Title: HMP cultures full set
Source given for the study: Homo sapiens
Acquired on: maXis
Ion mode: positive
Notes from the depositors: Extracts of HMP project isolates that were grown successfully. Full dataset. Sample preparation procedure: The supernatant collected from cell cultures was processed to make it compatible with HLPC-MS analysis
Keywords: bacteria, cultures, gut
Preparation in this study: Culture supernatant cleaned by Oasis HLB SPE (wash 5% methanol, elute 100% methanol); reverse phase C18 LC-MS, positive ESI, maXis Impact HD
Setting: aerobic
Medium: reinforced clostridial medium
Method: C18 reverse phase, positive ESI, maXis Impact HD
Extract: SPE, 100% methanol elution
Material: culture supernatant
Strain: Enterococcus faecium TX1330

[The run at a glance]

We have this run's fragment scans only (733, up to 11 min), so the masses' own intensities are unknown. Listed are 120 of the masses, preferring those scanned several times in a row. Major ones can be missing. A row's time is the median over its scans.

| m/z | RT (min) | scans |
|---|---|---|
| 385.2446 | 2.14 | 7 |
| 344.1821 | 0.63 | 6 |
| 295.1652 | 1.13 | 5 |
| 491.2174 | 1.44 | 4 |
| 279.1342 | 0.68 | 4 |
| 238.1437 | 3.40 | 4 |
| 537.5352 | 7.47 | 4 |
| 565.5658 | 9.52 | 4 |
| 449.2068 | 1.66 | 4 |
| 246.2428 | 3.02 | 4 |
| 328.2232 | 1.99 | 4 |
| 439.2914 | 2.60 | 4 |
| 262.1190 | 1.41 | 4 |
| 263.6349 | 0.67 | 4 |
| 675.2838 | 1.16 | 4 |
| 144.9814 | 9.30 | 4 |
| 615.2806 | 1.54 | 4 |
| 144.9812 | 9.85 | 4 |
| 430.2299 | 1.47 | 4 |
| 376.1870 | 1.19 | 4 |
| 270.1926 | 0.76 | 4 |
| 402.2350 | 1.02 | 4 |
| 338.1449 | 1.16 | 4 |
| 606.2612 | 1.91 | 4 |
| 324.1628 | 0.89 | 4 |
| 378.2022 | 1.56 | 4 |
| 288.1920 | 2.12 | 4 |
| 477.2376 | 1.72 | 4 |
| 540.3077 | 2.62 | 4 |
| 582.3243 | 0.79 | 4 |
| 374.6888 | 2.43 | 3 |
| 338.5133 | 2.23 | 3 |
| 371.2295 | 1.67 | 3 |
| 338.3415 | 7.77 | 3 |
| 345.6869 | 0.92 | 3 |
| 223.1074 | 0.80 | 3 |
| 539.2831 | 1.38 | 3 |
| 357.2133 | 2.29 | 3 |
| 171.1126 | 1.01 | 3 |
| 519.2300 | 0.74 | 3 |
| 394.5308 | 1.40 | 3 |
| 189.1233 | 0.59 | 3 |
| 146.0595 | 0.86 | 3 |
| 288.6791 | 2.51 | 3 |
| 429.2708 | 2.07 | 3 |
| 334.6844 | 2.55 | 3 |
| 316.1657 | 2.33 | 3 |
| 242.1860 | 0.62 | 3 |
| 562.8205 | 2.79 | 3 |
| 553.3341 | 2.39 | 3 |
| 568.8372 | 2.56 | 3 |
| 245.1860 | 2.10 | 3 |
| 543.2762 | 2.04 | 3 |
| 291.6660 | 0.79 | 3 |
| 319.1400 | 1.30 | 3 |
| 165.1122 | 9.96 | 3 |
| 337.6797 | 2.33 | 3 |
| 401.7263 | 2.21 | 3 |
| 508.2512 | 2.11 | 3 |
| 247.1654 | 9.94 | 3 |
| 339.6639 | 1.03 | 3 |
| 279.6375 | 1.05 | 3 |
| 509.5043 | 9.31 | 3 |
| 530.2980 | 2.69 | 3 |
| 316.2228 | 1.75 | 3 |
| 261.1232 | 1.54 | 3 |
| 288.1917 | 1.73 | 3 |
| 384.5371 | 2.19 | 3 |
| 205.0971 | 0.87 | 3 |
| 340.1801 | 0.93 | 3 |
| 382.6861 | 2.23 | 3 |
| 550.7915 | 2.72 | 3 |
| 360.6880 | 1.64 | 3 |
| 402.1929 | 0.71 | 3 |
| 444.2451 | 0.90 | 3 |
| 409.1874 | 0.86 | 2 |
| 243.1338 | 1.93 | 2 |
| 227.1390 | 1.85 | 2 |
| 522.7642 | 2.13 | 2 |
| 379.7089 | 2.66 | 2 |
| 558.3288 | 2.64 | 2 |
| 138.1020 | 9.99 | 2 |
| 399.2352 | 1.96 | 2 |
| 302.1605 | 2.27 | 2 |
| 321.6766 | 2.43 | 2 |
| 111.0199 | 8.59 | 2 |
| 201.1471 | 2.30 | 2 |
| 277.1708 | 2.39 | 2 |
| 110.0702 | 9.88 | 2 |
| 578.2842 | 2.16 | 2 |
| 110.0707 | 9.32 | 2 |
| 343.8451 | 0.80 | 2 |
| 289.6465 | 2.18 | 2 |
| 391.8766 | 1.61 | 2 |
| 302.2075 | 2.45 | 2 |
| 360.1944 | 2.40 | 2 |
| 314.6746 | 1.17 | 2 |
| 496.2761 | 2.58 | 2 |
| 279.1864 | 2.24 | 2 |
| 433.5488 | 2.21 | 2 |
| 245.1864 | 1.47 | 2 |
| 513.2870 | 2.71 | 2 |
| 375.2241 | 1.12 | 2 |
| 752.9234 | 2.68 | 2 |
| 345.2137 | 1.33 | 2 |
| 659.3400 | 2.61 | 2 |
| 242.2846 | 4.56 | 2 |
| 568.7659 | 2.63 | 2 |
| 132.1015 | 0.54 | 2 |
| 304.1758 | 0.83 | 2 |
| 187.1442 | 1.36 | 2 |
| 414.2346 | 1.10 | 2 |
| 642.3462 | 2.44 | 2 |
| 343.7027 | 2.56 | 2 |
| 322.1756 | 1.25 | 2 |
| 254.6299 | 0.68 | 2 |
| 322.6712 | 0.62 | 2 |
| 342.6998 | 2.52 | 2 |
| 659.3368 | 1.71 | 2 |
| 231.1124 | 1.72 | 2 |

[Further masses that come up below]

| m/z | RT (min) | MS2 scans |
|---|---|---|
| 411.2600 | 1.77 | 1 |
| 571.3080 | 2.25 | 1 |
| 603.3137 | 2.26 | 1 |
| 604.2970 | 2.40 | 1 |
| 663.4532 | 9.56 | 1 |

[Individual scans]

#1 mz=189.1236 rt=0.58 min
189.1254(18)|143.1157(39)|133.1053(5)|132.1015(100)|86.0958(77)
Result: Assigned product ions: 132.1015 C6H14NO2+, 86.0958 C5H12N+. C8H16N2O3, seen as [M+H]+. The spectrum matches Gly-Leu, CC(C)CC(NC(=O)CN)C(=O)O (MSI level 2). A positional isomer or stereoisomer could give the same spectrum.

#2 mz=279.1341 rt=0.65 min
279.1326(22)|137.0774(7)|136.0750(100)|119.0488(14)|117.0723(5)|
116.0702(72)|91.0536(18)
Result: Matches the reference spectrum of tyrosyl-proline. Formula C14H18N2O4, ion [M+H]+, structure NC(Cc1ccc(O)cc1)C(=O)N1CCCC1C(=O)O.

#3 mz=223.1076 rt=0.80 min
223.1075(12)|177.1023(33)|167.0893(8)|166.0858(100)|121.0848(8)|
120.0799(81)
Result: Glycyl-L-phenylalanine, C11H14N2O3, [M+H]+, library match (level 2). SMILES NCC(=O)NC(Cc1ccccc1)C(=O)O

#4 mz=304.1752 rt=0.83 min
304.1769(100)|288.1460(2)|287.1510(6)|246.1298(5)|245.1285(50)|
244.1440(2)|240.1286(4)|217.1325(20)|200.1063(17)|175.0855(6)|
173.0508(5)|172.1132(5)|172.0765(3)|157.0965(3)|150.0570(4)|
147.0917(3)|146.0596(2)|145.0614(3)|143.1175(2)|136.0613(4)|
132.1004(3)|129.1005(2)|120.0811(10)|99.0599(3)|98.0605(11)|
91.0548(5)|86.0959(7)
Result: Fragment formulas: 245.1285 C14H17N2O2+, 217.1325 C13H17N2O+, 200.1063 C13H14NO+, 120.0811 C8H10N+, 98.0605 C5H8NO+, 86.0959 C5H12N+. [M+H]+ of C15H21N5O2; probably N=C(N)NCCCC1NC(=O)C(Cc2ccccc2)NC1=O or a near isomer. Estimated probability 0.74. Class: Carboxylic acids and derivatives.

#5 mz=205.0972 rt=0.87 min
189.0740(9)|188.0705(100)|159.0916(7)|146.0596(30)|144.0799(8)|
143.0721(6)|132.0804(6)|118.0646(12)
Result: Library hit: Tryptophan; C11H12N2O2; [M+H]+; NC(Cc1c[nH]c2ccccc12)C(=O)O. Could also be O=C(O)CNCc1c[nH]c2ccccc12.

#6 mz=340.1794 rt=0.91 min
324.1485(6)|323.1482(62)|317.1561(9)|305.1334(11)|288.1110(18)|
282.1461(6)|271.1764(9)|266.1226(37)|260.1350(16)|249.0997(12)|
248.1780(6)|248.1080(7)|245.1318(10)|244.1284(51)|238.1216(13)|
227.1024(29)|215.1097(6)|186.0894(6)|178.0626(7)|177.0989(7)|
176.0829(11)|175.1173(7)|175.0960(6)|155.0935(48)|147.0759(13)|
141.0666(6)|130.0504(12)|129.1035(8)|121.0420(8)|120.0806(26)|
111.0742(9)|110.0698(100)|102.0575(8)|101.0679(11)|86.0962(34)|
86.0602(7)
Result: [M+H]+ of C18H21N5O2; a weak lead is Alogliptin, Cn1c(=O)cc(N2CCCC(N)C2)n(Cc2ccccc2C#N)c1=O or something close to it. A better scan would help confirm this. Estimated probability 0.60.
Ranked candidates for C18H21N5O2 [M+H]+: 0.33 Alogliptin, Cn1c(=O)cc(N2CCCC(N)C2)n(Cc2ccccc2C#N)c1=O; 0.67 not listed

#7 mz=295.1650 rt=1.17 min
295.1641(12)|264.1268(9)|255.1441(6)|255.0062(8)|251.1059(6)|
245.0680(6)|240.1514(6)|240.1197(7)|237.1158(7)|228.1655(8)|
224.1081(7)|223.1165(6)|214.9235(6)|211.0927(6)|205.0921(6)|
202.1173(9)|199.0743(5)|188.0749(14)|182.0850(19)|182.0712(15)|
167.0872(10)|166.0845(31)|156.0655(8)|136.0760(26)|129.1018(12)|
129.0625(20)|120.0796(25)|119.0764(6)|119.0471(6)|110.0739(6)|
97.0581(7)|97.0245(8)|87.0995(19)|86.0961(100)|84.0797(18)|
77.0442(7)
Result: Ion C15H23N2O4+, likely [M+H]+ of C15H22N2O4; structure open. Estimated probability 0.91. Class: Carboxylic acids and derivatives.
Ranked candidates for C15H22N2O4 [M+H]+: 0.13 H-Leu-Tyr-OH, CC(C)CC(N)C(=O)NC(Cc1ccc(O)cc1)C(=O)O; 0.05 Ile-Tyr, CCC(C)C(N)C(=O)NC(Cc1ccc(O)cc1)C(=O)O; 0.82 not listed

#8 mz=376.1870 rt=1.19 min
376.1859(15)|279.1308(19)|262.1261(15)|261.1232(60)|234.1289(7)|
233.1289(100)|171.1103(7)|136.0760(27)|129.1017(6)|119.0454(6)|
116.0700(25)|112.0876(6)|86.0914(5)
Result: [M+H]+ of C19H25N3O5; probably Pro-Tyr-Pro, O=C(NC(Cc1ccc(O)cc1)C(=O)N1CCCC1C(=O)O)C1CCCN1 or a near isomer. Estimated probability 0.72.

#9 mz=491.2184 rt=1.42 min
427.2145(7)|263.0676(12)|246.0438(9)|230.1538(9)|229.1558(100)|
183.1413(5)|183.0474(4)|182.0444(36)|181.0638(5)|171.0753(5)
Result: Ion C20H35N4O8S+, likely [M+H]+ of C20H34N4O8S; structure open. Estimated probability 0.94. Class: Polypeptides.

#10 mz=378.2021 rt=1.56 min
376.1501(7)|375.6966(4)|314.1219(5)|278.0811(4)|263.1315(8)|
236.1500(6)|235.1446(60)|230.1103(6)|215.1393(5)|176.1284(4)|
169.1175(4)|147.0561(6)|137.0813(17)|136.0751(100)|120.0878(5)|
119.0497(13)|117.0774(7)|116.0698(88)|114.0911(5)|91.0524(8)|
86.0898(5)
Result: [M+H]+ of C19H27N3O5; probably Tyr-Val-Pro, CC(C)C(NC(=O)C(N)Cc1ccc(O)cc1)C(=O)N1CCCC1C(=O)O or a near isomer. Estimated probability 0.75. Class: Carboxylic acids and derivatives.

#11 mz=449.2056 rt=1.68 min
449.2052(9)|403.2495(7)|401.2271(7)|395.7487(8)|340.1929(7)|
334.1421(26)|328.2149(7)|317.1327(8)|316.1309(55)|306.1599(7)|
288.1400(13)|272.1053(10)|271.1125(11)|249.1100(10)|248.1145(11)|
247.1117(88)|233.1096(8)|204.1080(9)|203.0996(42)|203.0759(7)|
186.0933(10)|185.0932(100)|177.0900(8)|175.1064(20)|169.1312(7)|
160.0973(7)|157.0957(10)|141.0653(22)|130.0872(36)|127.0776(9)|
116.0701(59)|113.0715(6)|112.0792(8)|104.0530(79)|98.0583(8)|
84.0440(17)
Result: [M+H]+ of C18H32N4O7S; probably CSCCC(NC(=O)C(NC(=O)C(N)C(C)O)C(C)O)C(=O)N1CCCC1C(=O)O or a near isomer. Estimated probability 0.76. Class: Carboxylic acids and derivatives.

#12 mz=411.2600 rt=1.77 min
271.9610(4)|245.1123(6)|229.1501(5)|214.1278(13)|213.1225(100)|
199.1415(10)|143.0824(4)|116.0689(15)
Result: [M+H]+ of C20H34N4O5; a weak lead is CC(C)C(N)C(=O)NC(C(=O)N1CCCC1C(=O)N1CCCC1C(=O)O)C(C)C or something close to it. A better scan would help confirm this. Estimated probability 0.62.

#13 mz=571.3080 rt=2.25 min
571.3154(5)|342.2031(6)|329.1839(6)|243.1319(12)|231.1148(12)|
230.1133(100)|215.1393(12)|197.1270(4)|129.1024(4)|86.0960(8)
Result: [M+H]+ of C25H42N6O9; a weak lead is CCC(C)C(NC(=O)C(N)CCC(=O)O)C(=O)NC(C(=O)N1CCCC1C(=O)NC(CC(N)=O)C(=O)O)C(C)C or something close to it. Estimated probability 0.51.
Ranked candidates for C25H42N6O9 [M+H]+: 0.13 CCC(C)C(NC(=O)C(N)CCC(=O)O)C(=O)NC(C(=O)N1CCCC1C(=O)NC(CC(N)=O)C(=O)O)C(C)C; 0.87 not listed

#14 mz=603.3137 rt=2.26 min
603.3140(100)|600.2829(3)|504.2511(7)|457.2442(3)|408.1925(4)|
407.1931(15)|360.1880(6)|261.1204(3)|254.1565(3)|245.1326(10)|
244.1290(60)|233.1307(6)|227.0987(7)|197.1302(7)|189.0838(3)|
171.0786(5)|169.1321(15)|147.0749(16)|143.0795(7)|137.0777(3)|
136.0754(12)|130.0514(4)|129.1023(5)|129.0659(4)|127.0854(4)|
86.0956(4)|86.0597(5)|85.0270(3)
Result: Fragment formulas: 244.1290 C10H18N3O4+, 169.1321 C9H17N2O+, 136.0754 C8H10NO+. [M+H]+ of C29H42N6O8; probably CC(C)C(N)C(=O)N1CCCC1C(=O)NC(Cc1ccc(O)cc1)C(=O)N1CCCC1C(=O)NC(CCC(N)=O)C(=O)O or a near isomer. Estimated probability 0.74. Class: Polypeptides.

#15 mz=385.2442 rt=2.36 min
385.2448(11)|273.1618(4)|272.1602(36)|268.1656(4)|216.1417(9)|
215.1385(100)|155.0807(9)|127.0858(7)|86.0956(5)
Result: Ion C18H33N4O5+, likely [M+H]+ of C18H32N4O5; structure open. Estimated probability 0.99. Class: Polypeptides.
Ranked candidates for C18H32N4O5 [M+H]+: 0.11 CCC(C)C(N)C(=O)NCC(=O)N1CCCC1C(=O)NC(C(=O)O)C(C)C (in silico); 0.11 CC(C)CC(N)C(=O)NCC(=O)N1CCCC1C(=O)NC(C(=O)O)C(C)C (in silico); 0.78 not listed

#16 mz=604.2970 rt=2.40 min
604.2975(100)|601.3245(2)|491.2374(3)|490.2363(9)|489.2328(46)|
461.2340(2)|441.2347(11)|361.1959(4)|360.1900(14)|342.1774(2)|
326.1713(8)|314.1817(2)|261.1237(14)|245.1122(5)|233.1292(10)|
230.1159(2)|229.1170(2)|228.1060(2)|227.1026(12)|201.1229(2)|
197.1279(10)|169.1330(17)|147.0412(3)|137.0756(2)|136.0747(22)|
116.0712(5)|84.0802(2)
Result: Assigned ions: 489.2328 C24H33N4O7+, 261.1237 C14H17N2O3+, 169.1330 C9H17N2O+, 136.0747 C8H10NO+. [M+H]+ of C29H41N5O9; probably beta-casochemotide-1, CC(C)C(NC(=O)C1CCCN1C(=O)C(N)Cc1ccc(O)cc1)C(=O)NC(CCC(=O)O)C(=O)N1CCCC1C(=O)O or a near isomer. Estimated probability 0.77. Class: Polypeptides.

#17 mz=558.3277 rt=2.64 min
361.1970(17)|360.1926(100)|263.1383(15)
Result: [M+H]+ of C29H43N5O6; probably CC(C)C(N)C(=O)NC(C(=O)N1CCCC1C(=O)N1CCCC1C(=O)NC(Cc1ccccc1)C(=O)O)C(C)C or a near isomer. Estimated probability 0.77.

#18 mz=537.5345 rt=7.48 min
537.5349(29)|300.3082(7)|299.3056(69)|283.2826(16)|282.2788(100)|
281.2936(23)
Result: [M+H]+ of C34H68N2O2; a weak lead is N-[2-(hexadecanoylamino)ethyl]hexadecanamide, CCCCCCCCCCCCCCCC(=O)NCCNC(=O)CCCCCCCCCCCCCCC or something close to it. Estimated probability 0.67. Class: Fatty Acyls.

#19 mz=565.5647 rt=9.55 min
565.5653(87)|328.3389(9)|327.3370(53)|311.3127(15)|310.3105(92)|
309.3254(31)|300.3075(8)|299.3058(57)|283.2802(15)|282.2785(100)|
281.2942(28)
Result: [M+H]+ of C36H72N2O2; probably N-[2-(hexadecanoylamino)ethyl]octadecanamide, CCCCCCCCCCCCCCCCCC(=O)NCCNC(=O)CCCCCCCCCCCCCCC or a near isomer. Estimated probability 0.73. Class: Fatty Acyls.

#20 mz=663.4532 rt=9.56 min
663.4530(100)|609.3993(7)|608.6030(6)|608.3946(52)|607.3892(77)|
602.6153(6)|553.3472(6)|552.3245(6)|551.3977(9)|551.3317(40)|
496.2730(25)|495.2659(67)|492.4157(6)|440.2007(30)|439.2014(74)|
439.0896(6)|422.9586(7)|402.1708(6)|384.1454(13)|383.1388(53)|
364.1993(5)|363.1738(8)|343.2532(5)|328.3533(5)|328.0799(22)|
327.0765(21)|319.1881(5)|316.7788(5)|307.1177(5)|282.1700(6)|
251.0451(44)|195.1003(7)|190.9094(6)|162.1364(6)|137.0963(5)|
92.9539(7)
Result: The precursor loses C4H8 (butene) to 607.3892. C42H63O4P, [M+H]+: Tris(2,4-di-tert-butylphenyl)phosphate or an isomer (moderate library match). CC(C)(C)c1ccc(OP(=O)(Oc2ccc(C(C)(C)C)cc2C(C)(C)C)Oc2ccc(C(C)(C)C)cc2C(C)(C)C)c(C(C)(C)C)c1

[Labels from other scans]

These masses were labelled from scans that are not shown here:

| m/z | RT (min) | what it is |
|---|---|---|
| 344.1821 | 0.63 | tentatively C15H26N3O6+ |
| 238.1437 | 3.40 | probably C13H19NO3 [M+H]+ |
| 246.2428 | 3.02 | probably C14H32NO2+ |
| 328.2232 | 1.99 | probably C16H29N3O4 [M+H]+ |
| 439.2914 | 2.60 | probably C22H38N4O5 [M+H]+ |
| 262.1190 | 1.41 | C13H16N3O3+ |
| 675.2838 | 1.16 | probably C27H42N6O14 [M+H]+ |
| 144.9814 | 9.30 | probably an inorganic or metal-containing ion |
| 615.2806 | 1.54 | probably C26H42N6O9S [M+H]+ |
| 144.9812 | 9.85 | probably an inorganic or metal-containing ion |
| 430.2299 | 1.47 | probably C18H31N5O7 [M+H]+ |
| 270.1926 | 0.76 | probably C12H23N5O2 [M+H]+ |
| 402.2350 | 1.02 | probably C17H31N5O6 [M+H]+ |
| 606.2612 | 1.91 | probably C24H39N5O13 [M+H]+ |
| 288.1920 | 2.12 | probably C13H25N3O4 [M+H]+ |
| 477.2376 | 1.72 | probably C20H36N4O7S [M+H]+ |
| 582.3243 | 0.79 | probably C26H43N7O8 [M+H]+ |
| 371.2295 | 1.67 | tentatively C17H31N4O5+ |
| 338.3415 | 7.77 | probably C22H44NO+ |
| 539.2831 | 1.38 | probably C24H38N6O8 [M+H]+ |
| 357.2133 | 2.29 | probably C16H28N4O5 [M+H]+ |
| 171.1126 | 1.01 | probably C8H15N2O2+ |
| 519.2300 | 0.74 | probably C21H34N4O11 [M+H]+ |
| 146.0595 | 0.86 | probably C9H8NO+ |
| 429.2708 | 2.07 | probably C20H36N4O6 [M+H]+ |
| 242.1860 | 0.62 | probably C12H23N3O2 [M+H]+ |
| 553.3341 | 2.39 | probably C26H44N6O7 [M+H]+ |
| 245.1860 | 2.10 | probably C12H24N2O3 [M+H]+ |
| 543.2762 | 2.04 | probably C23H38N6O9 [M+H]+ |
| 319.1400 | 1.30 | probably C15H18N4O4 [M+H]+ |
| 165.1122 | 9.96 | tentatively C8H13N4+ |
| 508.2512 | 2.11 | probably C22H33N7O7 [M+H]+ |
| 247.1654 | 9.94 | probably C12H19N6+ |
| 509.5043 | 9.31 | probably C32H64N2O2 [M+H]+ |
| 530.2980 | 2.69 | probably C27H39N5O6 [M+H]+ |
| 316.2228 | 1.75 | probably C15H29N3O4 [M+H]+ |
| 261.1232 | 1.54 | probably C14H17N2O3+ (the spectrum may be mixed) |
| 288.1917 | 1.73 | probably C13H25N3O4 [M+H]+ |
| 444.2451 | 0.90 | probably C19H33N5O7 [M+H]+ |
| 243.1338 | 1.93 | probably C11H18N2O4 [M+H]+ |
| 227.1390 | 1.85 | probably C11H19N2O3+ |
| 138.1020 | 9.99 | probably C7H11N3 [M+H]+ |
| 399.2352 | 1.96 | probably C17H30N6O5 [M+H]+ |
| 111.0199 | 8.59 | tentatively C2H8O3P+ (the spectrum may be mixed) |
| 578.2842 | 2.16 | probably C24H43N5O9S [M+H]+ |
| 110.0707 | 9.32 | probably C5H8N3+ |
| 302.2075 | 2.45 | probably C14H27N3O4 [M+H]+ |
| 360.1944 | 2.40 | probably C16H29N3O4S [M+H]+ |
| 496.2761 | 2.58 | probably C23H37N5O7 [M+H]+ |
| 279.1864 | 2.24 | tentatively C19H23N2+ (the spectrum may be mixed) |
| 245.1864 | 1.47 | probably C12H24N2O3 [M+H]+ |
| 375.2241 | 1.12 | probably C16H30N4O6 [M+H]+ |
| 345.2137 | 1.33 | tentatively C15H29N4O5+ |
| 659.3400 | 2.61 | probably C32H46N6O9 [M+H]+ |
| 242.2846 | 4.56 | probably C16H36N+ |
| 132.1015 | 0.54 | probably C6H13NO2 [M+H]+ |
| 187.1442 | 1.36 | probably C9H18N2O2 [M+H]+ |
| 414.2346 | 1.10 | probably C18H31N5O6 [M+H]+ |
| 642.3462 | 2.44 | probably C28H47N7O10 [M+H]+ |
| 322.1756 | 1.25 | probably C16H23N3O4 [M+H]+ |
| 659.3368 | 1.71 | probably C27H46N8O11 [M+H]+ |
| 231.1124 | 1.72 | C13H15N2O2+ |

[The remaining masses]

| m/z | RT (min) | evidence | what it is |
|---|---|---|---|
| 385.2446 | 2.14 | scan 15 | probably C18H32N4O5 [M+H]+ |
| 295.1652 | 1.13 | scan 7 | probably C15H22N2O4 [M+H]+ |
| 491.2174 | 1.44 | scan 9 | probably C20H34N4O8S [M+H]+ |
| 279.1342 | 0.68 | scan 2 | putatively tyrosyl-proline, C14H18N2O4 [M+H]+ |
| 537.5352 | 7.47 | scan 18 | tentatively N-[2-(hexadecanoylamino)ethyl]hexadecanamide or an isomer, C34H68N2O2 [M+H]+, usually a lab contaminant |
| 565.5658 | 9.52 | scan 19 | likely N-[2-(hexadecanoylamino)ethyl]octadecanamide or an isomer, C36H72N2O2 [M+H]+, usually a lab contaminant |
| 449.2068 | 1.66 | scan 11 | likely CSCCC(NC(=O)C(NC(=O)C(N)C(C)O)C(C)O)C(=O)N1CCCC1C(=O)O or an isomer, C18H32N4O7S [M+H]+ |
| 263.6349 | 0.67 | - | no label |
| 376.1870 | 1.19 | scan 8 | likely Pro-Tyr-Pro or an isomer, C19H25N3O5 [M+H]+ |
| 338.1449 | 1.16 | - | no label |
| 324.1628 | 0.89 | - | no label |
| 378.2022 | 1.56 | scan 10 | likely Tyr-Val-Pro or an isomer, C19H27N3O5 [M+H]+ |
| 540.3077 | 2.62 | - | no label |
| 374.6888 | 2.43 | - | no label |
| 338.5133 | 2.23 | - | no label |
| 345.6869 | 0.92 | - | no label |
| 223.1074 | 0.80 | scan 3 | putatively Glycyl-L-phenylalanine, C11H14N2O3 [M+H]+ |
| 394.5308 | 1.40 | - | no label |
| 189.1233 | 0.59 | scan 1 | putatively Gly-Leu or an isomer, C8H16N2O3 [M+H]+ |
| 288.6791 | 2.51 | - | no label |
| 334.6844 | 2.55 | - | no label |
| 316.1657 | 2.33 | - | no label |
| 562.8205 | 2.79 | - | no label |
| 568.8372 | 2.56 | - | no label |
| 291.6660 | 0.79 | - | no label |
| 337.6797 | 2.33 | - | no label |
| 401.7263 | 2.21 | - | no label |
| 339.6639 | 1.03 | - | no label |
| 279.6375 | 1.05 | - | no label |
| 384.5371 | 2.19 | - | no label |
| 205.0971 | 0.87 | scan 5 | putatively Tryptophan or an isomer, C11H12N2O2 [M+H]+ |
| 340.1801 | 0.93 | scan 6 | tentatively Alogliptin or an isomer, C18H21N5O2 [M+H]+ |
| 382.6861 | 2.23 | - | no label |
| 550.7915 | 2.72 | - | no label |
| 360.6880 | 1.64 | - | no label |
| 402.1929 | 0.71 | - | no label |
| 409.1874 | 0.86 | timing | probably [2M+H]+ of the molecule that gives 205.0971 (putatively Tryptophan or an isomer) |
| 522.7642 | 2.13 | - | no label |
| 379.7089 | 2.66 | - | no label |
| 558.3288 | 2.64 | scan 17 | likely CC(C)C(N)C(=O)NC(C(=O)N1CCCC1C(=O)N1CCCC1C(=O)NC(Cc1ccccc1)C(=O)O)C(C)C or an isomer, C29H43N5O6 [M+H]+ |
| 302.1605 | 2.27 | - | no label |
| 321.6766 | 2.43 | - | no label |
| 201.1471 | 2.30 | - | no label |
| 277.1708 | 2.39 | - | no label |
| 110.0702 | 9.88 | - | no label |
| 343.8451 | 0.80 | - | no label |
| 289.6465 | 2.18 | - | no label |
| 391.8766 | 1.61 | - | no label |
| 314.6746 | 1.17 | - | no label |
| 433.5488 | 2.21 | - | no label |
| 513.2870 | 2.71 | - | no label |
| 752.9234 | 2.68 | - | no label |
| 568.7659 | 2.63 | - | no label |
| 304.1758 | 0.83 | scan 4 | likely N=C(N)NCCCC1NC(=O)C(Cc2ccccc2)NC1=O or an isomer, C15H21N5O2 [M+H]+ |
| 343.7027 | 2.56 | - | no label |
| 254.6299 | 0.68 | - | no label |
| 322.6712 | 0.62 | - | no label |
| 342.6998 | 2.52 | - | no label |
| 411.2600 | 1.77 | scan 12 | tentatively CC(C)C(N)C(=O)NC(C(=O)N1CCCC1C(=O)N1CCCC1C(=O)O)C(C)C or an isomer, C20H34N4O5 [M+H]+ |
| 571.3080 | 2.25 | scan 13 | tentatively CCC(C)C(NC(=O)C(N)CCC(=O)O)C(=O)NC(C(=O)N1CCCC1C(=O)NC(CC(N)=O)C(=O)O)C(C)C or an isomer, C25H42N6O9 [M+H]+ |
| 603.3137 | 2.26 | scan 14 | likely CC(C)C(N)C(=O)N1CCCC1C(=O)NC(Cc1ccc(O)cc1)C(=O)N1CCCC1C(=O)NC(CCC(N)=O)C(=O)O or an isomer, C29H42N6O8 [M+H]+ |
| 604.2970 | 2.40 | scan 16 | likely beta-casochemotide-1 or an isomer, C29H41N5O9 [M+H]+ |
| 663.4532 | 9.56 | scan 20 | tentatively Tris(2,4-di-tert-butylphenyl)phosphate or an isomer, C42H63O4P [M+H]+, usually a lab contaminant |

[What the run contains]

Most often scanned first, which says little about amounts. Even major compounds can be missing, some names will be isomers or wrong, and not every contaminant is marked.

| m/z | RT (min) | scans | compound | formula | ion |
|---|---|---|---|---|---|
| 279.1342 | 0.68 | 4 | putatively tyrosyl-proline | C14H18N2O4 | [M+H]+ |
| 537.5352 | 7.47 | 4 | tentatively N-[2-(hexadecanoylamino)ethyl]hexadecanamide or an isomer, usually a lab contaminant | C34H68N2O2 | [M+H]+ |
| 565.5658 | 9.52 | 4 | likely N-[2-(hexadecanoylamino)ethyl]octadecanamide or an isomer, usually a lab contaminant | C36H72N2O2 | [M+H]+ |
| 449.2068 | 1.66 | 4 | likely CSCCC(NC(=O)C(NC(=O)C(N)C(C)O)C(C)O)C(=O)N1CCCC1C(=O)O or an isomer | C18H32N4O7S | [M+H]+ |
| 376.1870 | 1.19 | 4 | likely Pro-Tyr-Pro or an isomer | C19H25N3O5 | [M+H]+ |
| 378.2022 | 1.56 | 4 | likely Tyr-Val-Pro or an isomer | C19H27N3O5 | [M+H]+ |
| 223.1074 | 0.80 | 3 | putatively Glycyl-L-phenylalanine | C11H14N2O3 | [M+H]+ |
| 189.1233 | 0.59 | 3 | putatively Gly-Leu or an isomer | C8H16N2O3 | [M+H]+ |
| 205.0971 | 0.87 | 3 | putatively Tryptophan or an isomer | C11H12N2O2 | [M+H]+ |
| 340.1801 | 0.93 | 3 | tentatively Alogliptin or an isomer | C18H21N5O2 | [M+H]+ |
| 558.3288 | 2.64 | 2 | likely CC(C)C(N)C(=O)NC(C(=O)N1CCCC1C(=O)N1CCCC1C(=O)NC(Cc1ccccc1)C(=O)O)C(C)C or an isomer | C29H43N5O6 | [M+H]+ |
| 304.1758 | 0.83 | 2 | likely N=C(N)NCCCC1NC(=O)C(Cc2ccccc2)NC1=O or an isomer | C15H21N5O2 | [M+H]+ |
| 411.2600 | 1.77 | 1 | tentatively CC(C)C(N)C(=O)NC(C(=O)N1CCCC1C(=O)N1CCCC1C(=O)O)C(C)C or an isomer | C20H34N4O5 | [M+H]+ |
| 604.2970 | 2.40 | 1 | likely beta-casochemotide-1 or an isomer | C29H41N5O9 | [M+H]+ |
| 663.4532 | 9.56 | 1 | tentatively Tris(2,4-di-tert-butylphenyl)phosphate or an isomer, usually a lab contaminant | C42H63O4P | [M+H]+ |
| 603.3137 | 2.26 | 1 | likely CC(C)C(N)C(=O)N1CCCC1C(=O)NC(Cc1ccc(O)cc1)C(=O)N1CCCC1C(=O)NC(CCC(N)=O)C(=O)O or an isomer | C29H42N6O8 | [M+H]+ |
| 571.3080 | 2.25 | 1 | tentatively CCC(C)C(NC(=O)C(N)CCC(=O)O)C(=O)NC(C(=O)N1CCCC1C(=O)NC(CC(N)=O)C(=O)O)C(C)C or an isomer | C25H42N6O9 | [M+H]+ |